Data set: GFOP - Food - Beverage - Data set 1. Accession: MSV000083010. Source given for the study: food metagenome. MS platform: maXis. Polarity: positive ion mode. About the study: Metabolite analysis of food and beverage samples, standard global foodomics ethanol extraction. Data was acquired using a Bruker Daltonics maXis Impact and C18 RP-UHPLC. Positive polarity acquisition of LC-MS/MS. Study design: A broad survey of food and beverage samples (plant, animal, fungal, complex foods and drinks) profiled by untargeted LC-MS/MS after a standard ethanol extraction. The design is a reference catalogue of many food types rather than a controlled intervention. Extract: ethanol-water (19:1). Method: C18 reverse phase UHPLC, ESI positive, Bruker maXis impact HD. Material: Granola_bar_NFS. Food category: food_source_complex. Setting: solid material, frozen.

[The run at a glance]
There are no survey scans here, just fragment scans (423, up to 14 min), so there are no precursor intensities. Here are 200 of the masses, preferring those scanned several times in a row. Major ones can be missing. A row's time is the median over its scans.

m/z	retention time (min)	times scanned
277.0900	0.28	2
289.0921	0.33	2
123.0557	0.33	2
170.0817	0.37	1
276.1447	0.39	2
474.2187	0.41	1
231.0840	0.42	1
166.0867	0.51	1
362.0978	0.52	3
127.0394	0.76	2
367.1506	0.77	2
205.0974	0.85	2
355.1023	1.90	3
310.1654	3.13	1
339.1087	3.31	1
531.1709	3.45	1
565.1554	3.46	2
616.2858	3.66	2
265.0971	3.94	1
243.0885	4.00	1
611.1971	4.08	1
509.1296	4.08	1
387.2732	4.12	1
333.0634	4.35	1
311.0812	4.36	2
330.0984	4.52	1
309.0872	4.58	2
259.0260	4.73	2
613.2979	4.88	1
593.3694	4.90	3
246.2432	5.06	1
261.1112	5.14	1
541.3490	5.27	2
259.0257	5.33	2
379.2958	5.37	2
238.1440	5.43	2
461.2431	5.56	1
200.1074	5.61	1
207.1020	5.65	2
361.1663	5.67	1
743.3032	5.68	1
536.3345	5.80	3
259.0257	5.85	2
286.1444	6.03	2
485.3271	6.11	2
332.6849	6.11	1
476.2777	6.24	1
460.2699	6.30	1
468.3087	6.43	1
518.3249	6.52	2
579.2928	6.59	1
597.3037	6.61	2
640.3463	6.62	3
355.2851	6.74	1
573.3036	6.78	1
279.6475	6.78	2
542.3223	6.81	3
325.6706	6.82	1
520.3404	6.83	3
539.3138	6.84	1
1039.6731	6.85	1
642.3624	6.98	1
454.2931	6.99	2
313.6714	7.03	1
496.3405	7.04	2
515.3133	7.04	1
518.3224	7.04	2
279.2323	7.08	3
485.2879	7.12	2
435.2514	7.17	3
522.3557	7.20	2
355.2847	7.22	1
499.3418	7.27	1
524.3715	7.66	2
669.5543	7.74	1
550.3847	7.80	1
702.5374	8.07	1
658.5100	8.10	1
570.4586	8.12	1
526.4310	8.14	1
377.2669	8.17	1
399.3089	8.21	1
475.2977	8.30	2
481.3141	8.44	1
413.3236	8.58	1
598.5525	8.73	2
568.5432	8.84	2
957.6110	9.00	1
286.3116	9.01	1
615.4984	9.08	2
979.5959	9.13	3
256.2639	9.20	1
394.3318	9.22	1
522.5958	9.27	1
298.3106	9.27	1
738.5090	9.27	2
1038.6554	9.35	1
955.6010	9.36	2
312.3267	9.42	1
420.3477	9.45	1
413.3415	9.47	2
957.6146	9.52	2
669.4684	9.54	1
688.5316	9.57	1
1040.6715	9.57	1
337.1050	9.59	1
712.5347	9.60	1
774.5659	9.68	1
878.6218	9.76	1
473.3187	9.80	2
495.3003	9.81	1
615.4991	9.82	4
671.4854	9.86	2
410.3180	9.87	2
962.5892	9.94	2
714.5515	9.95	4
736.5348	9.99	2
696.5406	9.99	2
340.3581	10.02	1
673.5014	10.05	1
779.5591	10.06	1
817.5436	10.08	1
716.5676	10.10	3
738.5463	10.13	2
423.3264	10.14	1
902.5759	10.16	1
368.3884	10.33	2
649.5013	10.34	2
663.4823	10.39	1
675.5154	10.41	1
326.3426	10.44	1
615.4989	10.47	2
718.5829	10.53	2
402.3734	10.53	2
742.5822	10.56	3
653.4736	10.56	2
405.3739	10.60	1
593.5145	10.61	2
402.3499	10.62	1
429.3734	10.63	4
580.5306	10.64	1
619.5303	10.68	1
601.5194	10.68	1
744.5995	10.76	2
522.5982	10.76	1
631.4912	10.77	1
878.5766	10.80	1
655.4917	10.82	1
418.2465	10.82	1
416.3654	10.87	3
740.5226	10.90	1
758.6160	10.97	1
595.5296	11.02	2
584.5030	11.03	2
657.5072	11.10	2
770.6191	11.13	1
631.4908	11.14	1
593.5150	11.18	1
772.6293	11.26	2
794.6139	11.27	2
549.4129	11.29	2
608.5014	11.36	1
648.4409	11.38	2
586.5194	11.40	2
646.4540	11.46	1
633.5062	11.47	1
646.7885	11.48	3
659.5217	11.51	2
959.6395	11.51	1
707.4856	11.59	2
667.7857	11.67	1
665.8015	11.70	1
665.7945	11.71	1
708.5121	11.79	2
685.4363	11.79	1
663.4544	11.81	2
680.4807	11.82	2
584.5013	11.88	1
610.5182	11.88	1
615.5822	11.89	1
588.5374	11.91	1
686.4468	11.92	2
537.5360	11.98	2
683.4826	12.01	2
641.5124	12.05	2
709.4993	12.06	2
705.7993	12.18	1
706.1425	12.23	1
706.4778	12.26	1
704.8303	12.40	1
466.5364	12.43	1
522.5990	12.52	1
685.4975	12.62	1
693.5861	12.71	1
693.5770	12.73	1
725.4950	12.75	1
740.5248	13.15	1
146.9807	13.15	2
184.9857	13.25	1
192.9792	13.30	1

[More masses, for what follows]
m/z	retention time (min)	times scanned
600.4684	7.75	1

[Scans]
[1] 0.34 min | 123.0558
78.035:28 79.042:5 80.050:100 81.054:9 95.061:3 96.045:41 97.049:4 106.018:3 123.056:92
Nicotinamide, NC(=O)c1cccnc1; C6H6N2O, [M+H]+. No standard was run. Likely class: Pyridines and derivatives.
Assigned peaks: 78.035 C5H4N+; 80.050 C5H6N+; 96.045 C5H6NO+; 123.056 precursor
Ranked candidates for C6H6N2O [M+H]+: Nicotinamide, NC(=O)c1cccnc1, p=0.90; something else, p=0.10

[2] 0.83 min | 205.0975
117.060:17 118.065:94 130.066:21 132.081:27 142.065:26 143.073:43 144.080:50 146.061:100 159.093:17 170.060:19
[M+H]+ of Tryptophan (C11H12N2O2); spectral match. NC(Cc1c[nH]c2ccccc12)C(=O)O.
Assigned peaks: 118.065 C8H8N+ from *c1c[nH]c2ccccc12; 130.066 C9H8N+ indolylmethyl (quinolinium); 132.081 C9H10N+ from *Cc1c[nH]c2ccccc12; 142.065 C10H8N+; 143.073 C10H9N+•; 144.080 C10H10N+; 146.061 C9H8NO+; 159.093 C10H11N2+ tryptophan immonium; 170.060 C11H8NO+

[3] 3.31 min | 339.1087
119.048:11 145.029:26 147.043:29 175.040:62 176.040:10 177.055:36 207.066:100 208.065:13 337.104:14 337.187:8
Tentatively Feruloyl Hexoside, COc1cc(C=CC(=O)OC2OC(CO)C(O)C(O)C2O)ccc1O or a related isomer (C16H20O9, [M+H-H2O]+).
Assigned peaks: 145.029 C9H5O2+; 175.040 C10H7O3+; 177.055 C10H9O3+; 207.066 C11H11O4+

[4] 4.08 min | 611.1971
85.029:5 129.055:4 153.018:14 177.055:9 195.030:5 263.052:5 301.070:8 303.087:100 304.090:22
Tentatively Hesperidin, COc1ccc(C2CC(=O)c3c(O)cc(OC4OC(COC5OC(C)C(O)C(O)C5O)C(O)C(O)C4O)cc3O2)cc1O or a related isomer (C28H34O15, [M+H]+).
Assigned peaks: 85.029 C4H5O2+; 153.018 C7H5O4+; 177.055 C10H9O3+; 195.030 C9H7O5+; 301.070 C16H13O6+; 303.087 C16H15O6+

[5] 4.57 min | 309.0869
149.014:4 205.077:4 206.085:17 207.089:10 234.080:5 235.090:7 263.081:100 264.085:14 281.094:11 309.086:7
Likely Flazin, O=C(O)c1cc2c([nH]c3ccccc32)c(-c2ccc(CO)o2)n1 (C17H12N2O4, [M+H]+).
Assigned peaks: 206.085 C14H10N2+•; 263.081 C16H11N2O2+; 281.094 C16H13N2O3+; 309.086 precursor
Ranked candidates for C17H12N2O4 [M+H]+: Flazin, O=C(O)c1cc2c([nH]c3ccccc32)c(-c2ccc(CO)o2)n1, p=0.81; something else, p=0.19

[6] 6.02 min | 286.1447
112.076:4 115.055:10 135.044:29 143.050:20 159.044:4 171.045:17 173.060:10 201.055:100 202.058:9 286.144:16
Piperine, C17H19NO3, [M+H]+, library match (level 2). SMILES O=C(C=CC=Cc1ccc2c(c1)OCO2)N1CCCCC1 Isomers are not excluded.
Assigned peaks: 112.076 C6H10NO+ from *C(=O)N1CCCCC1; 115.055 C9H7+; 135.044 C8H7O2+; 143.050 C10H7O+; 159.044 C10H7O2+; 171.045 C11H7O2+; 173.060 C11H9O2+ from *C=CC=Cc1ccc2c(c1)OCO2; 201.055 C12H9O3+ from *C(=O)C=CC=Cc1ccc2c(c1)OCO2; 286.144 precursor

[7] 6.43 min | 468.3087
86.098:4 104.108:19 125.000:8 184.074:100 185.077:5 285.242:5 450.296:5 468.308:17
LPC 14:0, C22H46NO7P, [M+H]+; lysophosphatidylcholine by its class-specific fragments. Branching and the place of the chain on the backbone are not determined.
Assigned peaks: 104.108 C5H14NO+; 125.000 C2H6O4P+; 184.074 C5H15NO4P+; 468.308 precursor

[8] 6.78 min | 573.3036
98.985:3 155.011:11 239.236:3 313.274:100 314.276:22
Likely the lipid LPI 16:0 (C25H49O12P, [M+H]+).
Assigned peaks: 155.011 C3H8O5P+; 313.274 C19H37O3+

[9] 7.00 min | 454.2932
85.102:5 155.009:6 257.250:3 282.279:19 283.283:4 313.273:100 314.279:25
[M+H]+ of LPE 16:0, C21H44NO7P (rule-based lipid annotation).
Assigned peaks: 85.102 C6H13+; 282.279 C18H36NO+

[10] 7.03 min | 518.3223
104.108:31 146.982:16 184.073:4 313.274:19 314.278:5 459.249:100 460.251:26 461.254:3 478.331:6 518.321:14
C24H50NO7P, [M+Na]+: LPC 16:0 or an isomer (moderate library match). Branching and the place of the chain on the backbone are not determined.
Assigned peaks: 104.108 C5H14NO+; 146.982 C2H5NaO4P+; 313.274 C19H37O3+; 459.249 C21H41NaO7P+

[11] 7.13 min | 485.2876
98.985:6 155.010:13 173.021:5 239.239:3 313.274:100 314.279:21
[M+H]+ of LPG 16:0, C22H45O9P; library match, given at the level the spectrum supports. Branching and the place of the chain on the backbone are not determined.
Assigned peaks: 155.010 C3H8O5P+; 173.021 C3H10O6P+; 313.274 C19H37O3+

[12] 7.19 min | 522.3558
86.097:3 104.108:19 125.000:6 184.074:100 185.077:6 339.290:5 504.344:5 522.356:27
Lipid: LPC 18:1 (C26H52NO7P, [M+H]+). Double-bond position and branching are not determined.
Assigned peaks: 104.108 C5H14NO+; 125.000 C2H6O4P+; 184.074 C5H15NO4P+; 339.290 C21H39O3+; 504.344 C26H51NO6P+; 522.356 precursor

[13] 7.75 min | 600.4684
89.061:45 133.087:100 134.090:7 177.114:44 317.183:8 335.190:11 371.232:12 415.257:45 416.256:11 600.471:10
Tentatively Polidocanol, CCCCCCCCCCCCOCCOCCOCCOCCOCCOCCOCCOCCOCCO or a related isomer (C30H62O10, [M+NH4]+). A better scan would help confirm this.
Assigned peaks: 133.087 C6H13O3+; 415.257 C18H39O10+; 600.471 precursor

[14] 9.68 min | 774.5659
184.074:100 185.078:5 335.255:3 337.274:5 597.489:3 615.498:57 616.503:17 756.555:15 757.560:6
A weak lead: PC 34:2;O, C42H80NO9P, [M+H]+.
Assigned peaks: 184.074 C5H15NO4P+; 337.274 C21H37O3+; 615.498 C39H67O5+; 756.555 C42H79NO8P+

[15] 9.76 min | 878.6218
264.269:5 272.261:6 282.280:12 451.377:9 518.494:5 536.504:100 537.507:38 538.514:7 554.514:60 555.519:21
A weak lead: Hex2Cer 34:1;O3, C46H87NO14, [M+H]+.
Assigned peaks: 264.269 C18H34N+; 282.280 C18H36NO+; 518.494 C34H64NO2+; 536.504 C34H66NO3+; 554.514 C34H68NO4+

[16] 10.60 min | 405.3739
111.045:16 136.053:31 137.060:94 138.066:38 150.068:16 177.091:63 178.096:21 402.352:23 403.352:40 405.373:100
Tentatively 5-henicosylbenzene-1,3-diol, CCCCCCCCCCCCCCCCCCCCCc1cc(O)cc(O)c1 or a related isomer (C27H48O2, [M+H]+).

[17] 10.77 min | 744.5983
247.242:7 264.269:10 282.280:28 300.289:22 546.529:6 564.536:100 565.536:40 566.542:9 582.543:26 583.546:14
Lipid HexCer 36:1;O3 (C42H81NO9, [M+H]+); chains and positions are not fixed.
Assigned peaks: 247.242 C18H31+; 264.269 C18H34N+; 282.280 C18H36NO+; 564.536 C36H70NO3+; 565.536 C40H69O+; 583.546 C40H71O2+

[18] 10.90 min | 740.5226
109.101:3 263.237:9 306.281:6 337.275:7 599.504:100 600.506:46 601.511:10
Fragments are those of a phosphatidylethanolamine. Mass fits PE 36:4, C41H74NO8P, as [M+H]+. Only the total of carbons and double bonds is known.
Assigned peaks: 263.237 C18H31O+; 306.281 C20H36NO+; 337.275 C21H37O3+; 599.504 C39H67O4+

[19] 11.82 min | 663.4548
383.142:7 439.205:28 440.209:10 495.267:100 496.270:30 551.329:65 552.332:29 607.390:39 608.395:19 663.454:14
C42H63O4P, seen as [M+H]+. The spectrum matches Tris(2,4-di-tert-butylphenyl)phosphate, CC(C)(C)c1ccc(OP(=O)(Oc2ccc(C(C)(C)C)cc2C(C)(C)C)Oc2ccc(C(C)(C)C)cc2C(C)(C)C)c(C(C)(C)C)c1 (MSI level 2).
Assigned peaks: 383.142 C22H24O4P+; 439.205 C26H32O4P+; 495.267 C30H40O4P+; 551.329 C34H48O4P+; 607.390 C38H56O4P+; 663.454 precursor

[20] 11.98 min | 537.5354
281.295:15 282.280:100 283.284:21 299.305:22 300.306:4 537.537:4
Tentatively N-[2-(hexadecanoylamino)ethyl]hexadecanamide, CCCCCCCCCCCCCCCC(=O)NCCNC(=O)CCCCCCCCCCCCCCC or a related isomer (C34H68N2O2, [M+H]+).
Assigned peaks: 281.295 C18H37N2+; 282.280 C18H36NO+; 537.537 precursor

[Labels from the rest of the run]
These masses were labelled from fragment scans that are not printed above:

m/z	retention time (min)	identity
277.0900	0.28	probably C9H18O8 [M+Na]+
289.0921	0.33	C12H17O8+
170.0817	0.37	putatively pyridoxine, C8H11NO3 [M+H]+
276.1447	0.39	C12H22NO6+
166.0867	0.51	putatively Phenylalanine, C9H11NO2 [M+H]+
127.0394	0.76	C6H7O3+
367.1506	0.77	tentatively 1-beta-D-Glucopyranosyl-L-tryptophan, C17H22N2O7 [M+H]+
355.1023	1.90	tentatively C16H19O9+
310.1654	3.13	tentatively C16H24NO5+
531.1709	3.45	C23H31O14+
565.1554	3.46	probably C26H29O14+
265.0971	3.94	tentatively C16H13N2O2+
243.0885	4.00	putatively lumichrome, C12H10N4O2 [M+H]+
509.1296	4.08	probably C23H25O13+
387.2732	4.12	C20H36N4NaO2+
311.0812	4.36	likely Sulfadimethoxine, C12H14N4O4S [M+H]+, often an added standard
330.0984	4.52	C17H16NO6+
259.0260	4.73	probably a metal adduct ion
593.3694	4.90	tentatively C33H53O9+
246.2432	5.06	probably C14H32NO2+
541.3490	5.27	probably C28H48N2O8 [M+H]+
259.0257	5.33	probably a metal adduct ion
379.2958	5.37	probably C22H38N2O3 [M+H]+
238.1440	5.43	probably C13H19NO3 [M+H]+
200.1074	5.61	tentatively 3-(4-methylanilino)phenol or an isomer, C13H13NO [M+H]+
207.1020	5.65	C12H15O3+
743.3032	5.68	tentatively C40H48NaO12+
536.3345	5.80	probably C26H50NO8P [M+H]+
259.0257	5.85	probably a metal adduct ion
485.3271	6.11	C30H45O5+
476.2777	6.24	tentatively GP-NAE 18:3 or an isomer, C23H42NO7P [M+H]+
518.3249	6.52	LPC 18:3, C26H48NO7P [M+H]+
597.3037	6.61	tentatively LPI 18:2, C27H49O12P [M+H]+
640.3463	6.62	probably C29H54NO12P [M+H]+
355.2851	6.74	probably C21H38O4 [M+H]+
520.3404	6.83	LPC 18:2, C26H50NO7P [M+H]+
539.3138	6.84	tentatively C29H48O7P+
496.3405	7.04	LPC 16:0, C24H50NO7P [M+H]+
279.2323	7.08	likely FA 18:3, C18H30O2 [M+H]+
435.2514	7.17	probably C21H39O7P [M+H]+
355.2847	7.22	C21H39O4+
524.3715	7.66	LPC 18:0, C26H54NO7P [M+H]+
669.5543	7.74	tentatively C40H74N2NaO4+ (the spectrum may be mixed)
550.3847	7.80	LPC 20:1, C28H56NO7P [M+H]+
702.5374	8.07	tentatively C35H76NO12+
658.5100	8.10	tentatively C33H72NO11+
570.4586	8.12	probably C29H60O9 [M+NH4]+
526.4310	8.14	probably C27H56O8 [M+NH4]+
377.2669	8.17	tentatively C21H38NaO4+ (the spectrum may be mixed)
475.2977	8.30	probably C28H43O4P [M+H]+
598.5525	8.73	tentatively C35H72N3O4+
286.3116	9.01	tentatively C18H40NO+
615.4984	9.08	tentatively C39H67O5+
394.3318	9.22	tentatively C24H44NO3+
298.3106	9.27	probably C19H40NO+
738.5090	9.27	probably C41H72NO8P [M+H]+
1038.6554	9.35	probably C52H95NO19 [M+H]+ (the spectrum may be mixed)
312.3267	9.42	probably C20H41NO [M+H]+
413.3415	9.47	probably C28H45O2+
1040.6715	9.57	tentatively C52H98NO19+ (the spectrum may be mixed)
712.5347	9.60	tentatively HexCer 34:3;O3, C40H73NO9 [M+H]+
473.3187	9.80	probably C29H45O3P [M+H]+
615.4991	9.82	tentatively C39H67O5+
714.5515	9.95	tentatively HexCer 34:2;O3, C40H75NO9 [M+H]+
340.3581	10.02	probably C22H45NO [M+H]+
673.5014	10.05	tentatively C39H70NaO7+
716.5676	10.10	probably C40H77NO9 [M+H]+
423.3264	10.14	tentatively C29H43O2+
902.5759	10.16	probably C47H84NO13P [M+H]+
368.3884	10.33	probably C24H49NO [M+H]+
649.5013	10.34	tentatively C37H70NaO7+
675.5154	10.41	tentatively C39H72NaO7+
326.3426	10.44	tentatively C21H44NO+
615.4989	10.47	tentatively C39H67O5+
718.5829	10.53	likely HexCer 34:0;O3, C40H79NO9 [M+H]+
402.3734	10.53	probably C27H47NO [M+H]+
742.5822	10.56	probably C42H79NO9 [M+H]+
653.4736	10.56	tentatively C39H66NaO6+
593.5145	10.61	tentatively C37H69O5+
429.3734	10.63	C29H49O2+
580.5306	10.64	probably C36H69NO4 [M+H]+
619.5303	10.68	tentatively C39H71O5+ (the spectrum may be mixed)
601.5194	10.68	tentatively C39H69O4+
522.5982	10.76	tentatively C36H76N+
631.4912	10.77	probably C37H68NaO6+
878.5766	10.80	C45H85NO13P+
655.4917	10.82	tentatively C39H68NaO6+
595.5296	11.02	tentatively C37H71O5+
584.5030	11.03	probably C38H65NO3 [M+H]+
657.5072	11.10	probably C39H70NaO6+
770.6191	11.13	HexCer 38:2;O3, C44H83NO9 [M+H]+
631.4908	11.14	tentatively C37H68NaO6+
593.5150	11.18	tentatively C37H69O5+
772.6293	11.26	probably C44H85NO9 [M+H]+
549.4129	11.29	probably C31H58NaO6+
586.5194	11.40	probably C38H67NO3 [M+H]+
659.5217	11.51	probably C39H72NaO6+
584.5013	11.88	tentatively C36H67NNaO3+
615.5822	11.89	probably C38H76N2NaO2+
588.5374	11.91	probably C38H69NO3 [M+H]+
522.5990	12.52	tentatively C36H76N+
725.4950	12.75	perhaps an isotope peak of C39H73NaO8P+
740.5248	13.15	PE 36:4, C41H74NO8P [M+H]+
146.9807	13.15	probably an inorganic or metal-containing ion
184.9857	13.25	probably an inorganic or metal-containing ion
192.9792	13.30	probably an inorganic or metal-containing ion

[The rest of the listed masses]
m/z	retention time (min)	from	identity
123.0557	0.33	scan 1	Nicotinamide, C6H6N2O [M+H]+
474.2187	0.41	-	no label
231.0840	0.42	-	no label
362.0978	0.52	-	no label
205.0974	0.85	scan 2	putatively Tryptophan, C11H12N2O2 [M+H]+
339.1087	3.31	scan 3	tentatively Feruloyl Hexoside or an isomer, C16H20O9 [M+H-H2O]+
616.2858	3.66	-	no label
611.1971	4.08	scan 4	tentatively Hesperidin or an isomer, C28H34O15 [M+H]+
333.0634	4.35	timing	probably [M+Na]+ of the molecule that gives 311.0812 (likely Sulfadimethoxine), often an added standard
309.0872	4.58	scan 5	likely Flazin, C17H12N2O4 [M+H]+
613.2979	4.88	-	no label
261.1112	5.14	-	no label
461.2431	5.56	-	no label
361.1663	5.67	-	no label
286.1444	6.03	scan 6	putatively Piperine, C17H19NO3 [M+H]+
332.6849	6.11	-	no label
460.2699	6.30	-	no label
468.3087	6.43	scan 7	LPC 14:0, C22H46NO7P [M+H]+
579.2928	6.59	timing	probably [M+H-H2O]+ of the molecule that gives 597.3037 (tentatively LPI 18:2)
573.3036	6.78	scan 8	likely LPI 16:0, C25H49O12P [M+H]+
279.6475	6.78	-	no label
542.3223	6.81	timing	probably [M+Na]+ of the molecule that gives 520.3404 (LPC 18:2)
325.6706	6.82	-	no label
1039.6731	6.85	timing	probably [2M+H]+ of the molecule that gives 520.3404 (LPC 18:2)
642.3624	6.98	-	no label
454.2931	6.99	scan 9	LPE 16:0, C21H44NO7P [M+H]+
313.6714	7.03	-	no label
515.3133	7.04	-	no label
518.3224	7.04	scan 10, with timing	probably [M+Na]+ of the molecule that gives 496.3405 (LPC 16:0)
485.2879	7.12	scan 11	putatively LPG 16:0, C22H45O9P [M+H]+
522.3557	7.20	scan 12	LPC 18:1, C26H52NO7P [M+H]+
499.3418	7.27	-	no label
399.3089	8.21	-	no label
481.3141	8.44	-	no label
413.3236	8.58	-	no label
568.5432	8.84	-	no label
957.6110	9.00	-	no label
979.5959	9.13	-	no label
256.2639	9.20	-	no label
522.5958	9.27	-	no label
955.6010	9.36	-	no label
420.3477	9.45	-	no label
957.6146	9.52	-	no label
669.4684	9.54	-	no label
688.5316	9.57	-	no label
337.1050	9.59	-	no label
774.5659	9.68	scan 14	tentatively PC 34:2;O, C42H80NO9P [M+H]+
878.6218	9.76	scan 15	tentatively Hex2Cer 34:1;O3, C46H87NO14 [M+H]+
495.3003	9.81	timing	probably [M+Na]+ of the molecule that gives 473.3187 (C29H45O3P)
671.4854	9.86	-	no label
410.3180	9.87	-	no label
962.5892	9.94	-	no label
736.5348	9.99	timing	probably [M+Na]+ of the molecule that gives 714.5515 (tentatively HexCer 34:2;O3)
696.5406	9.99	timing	probably [M+H-H2O]+ of the molecule that gives 714.5515 (tentatively HexCer 34:2;O3)
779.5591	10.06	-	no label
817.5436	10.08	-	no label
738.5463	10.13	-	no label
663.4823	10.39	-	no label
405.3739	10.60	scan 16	tentatively 5-henicosylbenzene-1,3-diol or an isomer, C27H48O2 [M+H]+
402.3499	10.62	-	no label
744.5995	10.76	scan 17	HexCer 36:1;O3, C42H81NO9 [M+H]+
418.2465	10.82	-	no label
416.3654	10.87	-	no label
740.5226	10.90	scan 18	PE 36:4, C41H74NO8P [M+H]+
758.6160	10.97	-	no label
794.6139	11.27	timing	probably [M+Na]+ of the molecule that gives 772.6293 (C44H85NO9)
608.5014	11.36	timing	probably [M+Na]+ of the molecule that gives 586.5194 (C38H67NO3)
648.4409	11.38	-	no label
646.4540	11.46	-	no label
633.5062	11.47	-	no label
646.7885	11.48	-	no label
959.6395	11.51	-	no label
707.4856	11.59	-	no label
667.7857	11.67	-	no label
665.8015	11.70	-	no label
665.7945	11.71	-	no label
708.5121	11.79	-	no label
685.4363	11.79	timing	probably [M+Na]+ of the molecule that gives 663.4544 (putatively Tris(2,4-di-tert-butylphenyl)phosphate), usually a lab contaminant
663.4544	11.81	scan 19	putatively Tris(2,4-di-tert-butylphenyl)phosphate, C42H63O4P [M+H]+, usually a lab contaminant
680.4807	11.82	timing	probably [M+NH4]+ of the molecule that gives 663.4544 (putatively Tris(2,4-di-tert-butylphenyl)phosphate), usually a lab contaminant
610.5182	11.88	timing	probably [M+Na]+ of the molecule that gives 588.5374 (C38H69NO3)
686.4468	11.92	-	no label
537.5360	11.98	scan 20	tentatively N-[2-(hexadecanoylamino)ethyl]hexadecanamide or an isomer, C34H68N2O2 [M+H]+, usually a lab contaminant
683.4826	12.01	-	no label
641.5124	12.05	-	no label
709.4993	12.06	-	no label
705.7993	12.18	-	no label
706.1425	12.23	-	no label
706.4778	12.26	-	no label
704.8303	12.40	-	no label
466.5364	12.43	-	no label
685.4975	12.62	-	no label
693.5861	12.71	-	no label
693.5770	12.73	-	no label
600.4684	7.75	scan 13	tentatively Polidocanol or an isomer, C30H62O10 [M+NH4]+, usually a lab contaminant

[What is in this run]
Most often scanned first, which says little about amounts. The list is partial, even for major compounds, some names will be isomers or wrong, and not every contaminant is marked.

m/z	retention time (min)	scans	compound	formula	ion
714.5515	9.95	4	tentatively HexCer 34:2;O3	C40H75NO9	[M+H]+
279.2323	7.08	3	likely FA 18:3	C18H30O2	[M+H]+
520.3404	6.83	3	LPC 18:2	C26H50NO7P	[M+H]+
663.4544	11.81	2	putatively Tris(2,4-di-tert-butylphenyl)phosphate, usually a lab contaminant	C42H63O4P	[M+H]+
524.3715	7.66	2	LPC 18:0	C26H54NO7P	[M+H]+
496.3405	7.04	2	LPC 16:0	C24H50NO7P	[M+H]+
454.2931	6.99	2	LPE 16:0	C21H44NO7P	[M+H]+
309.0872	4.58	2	likely Flazin	C17H12N2O4	[M+H]+
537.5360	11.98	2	tentatively N-[2-(hexadecanoylamino)ethyl]hexadecanamide or an isomer, usually a lab contaminant	C34H68N2O2	[M+H]+
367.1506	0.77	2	tentatively 1-beta-D-Glucopyranosyl-L-tryptophan	C17H22N2O7	[M+H]+
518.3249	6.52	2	LPC 18:3	C26H48NO7P	[M+H]+
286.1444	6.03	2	putatively Piperine	C17H19NO3	[M+H]+
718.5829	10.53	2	likely HexCer 34:0;O3	C40H79NO9	[M+H]+
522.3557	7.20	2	LPC 18:1	C26H52NO7P	[M+H]+
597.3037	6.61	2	tentatively LPI 18:2	C27H49O12P	[M+H]+
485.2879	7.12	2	putatively LPG 16:0	C22H45O9P	[M+H]+
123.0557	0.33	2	Nicotinamide	C6H6N2O	[M+H]+
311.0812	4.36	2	likely Sulfadimethoxine, often an added standard	C12H14N4O4S	[M+H]+
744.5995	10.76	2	HexCer 36:1;O3	C42H81NO9	[M+H]+
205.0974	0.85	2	putatively Tryptophan	C11H12N2O2	[M+H]+
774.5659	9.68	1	tentatively PC 34:2;O	C42H80NO9P	[M+H]+
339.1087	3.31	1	tentatively Feruloyl Hexoside or an isomer	C16H20O9	[M+H-H2O]+
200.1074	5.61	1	tentatively 3-(4-methylanilino)phenol or an isomer	C13H13NO	[M+H]+
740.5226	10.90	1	PE 36:4	C41H74NO8P	[M+H]+
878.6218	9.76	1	tentatively Hex2Cer 34:1;O3	C46H87NO14	[M+H]+
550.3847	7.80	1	LPC 20:1	C28H56NO7P	[M+H]+
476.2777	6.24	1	tentatively GP-NAE 18:3 or an isomer	C23H42NO7P	[M+H]+
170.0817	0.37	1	putatively pyridoxine	C8H11NO3	[M+H]+
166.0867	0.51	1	putatively Phenylalanine	C9H11NO2	[M+H]+
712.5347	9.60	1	tentatively HexCer 34:3;O3	C40H73NO9	[M+H]+
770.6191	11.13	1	HexCer 38:2;O3	C44H83NO9	[M+H]+
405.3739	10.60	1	tentatively 5-henicosylbenzene-1,3-diol or an isomer	C27H48O2	[M+H]+
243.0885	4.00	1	putatively lumichrome	C12H10N4O2	[M+H]+
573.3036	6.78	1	likely LPI 16:0	C25H49O12P	[M+H]+
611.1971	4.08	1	tentatively Hesperidin or an isomer	C28H34O15	[M+H]+
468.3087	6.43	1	LPC 14:0	C22H46NO7P	[M+H]+
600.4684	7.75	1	tentatively Polidocanol or an isomer, usually a lab contaminant	C30H62O10	[M+NH4]+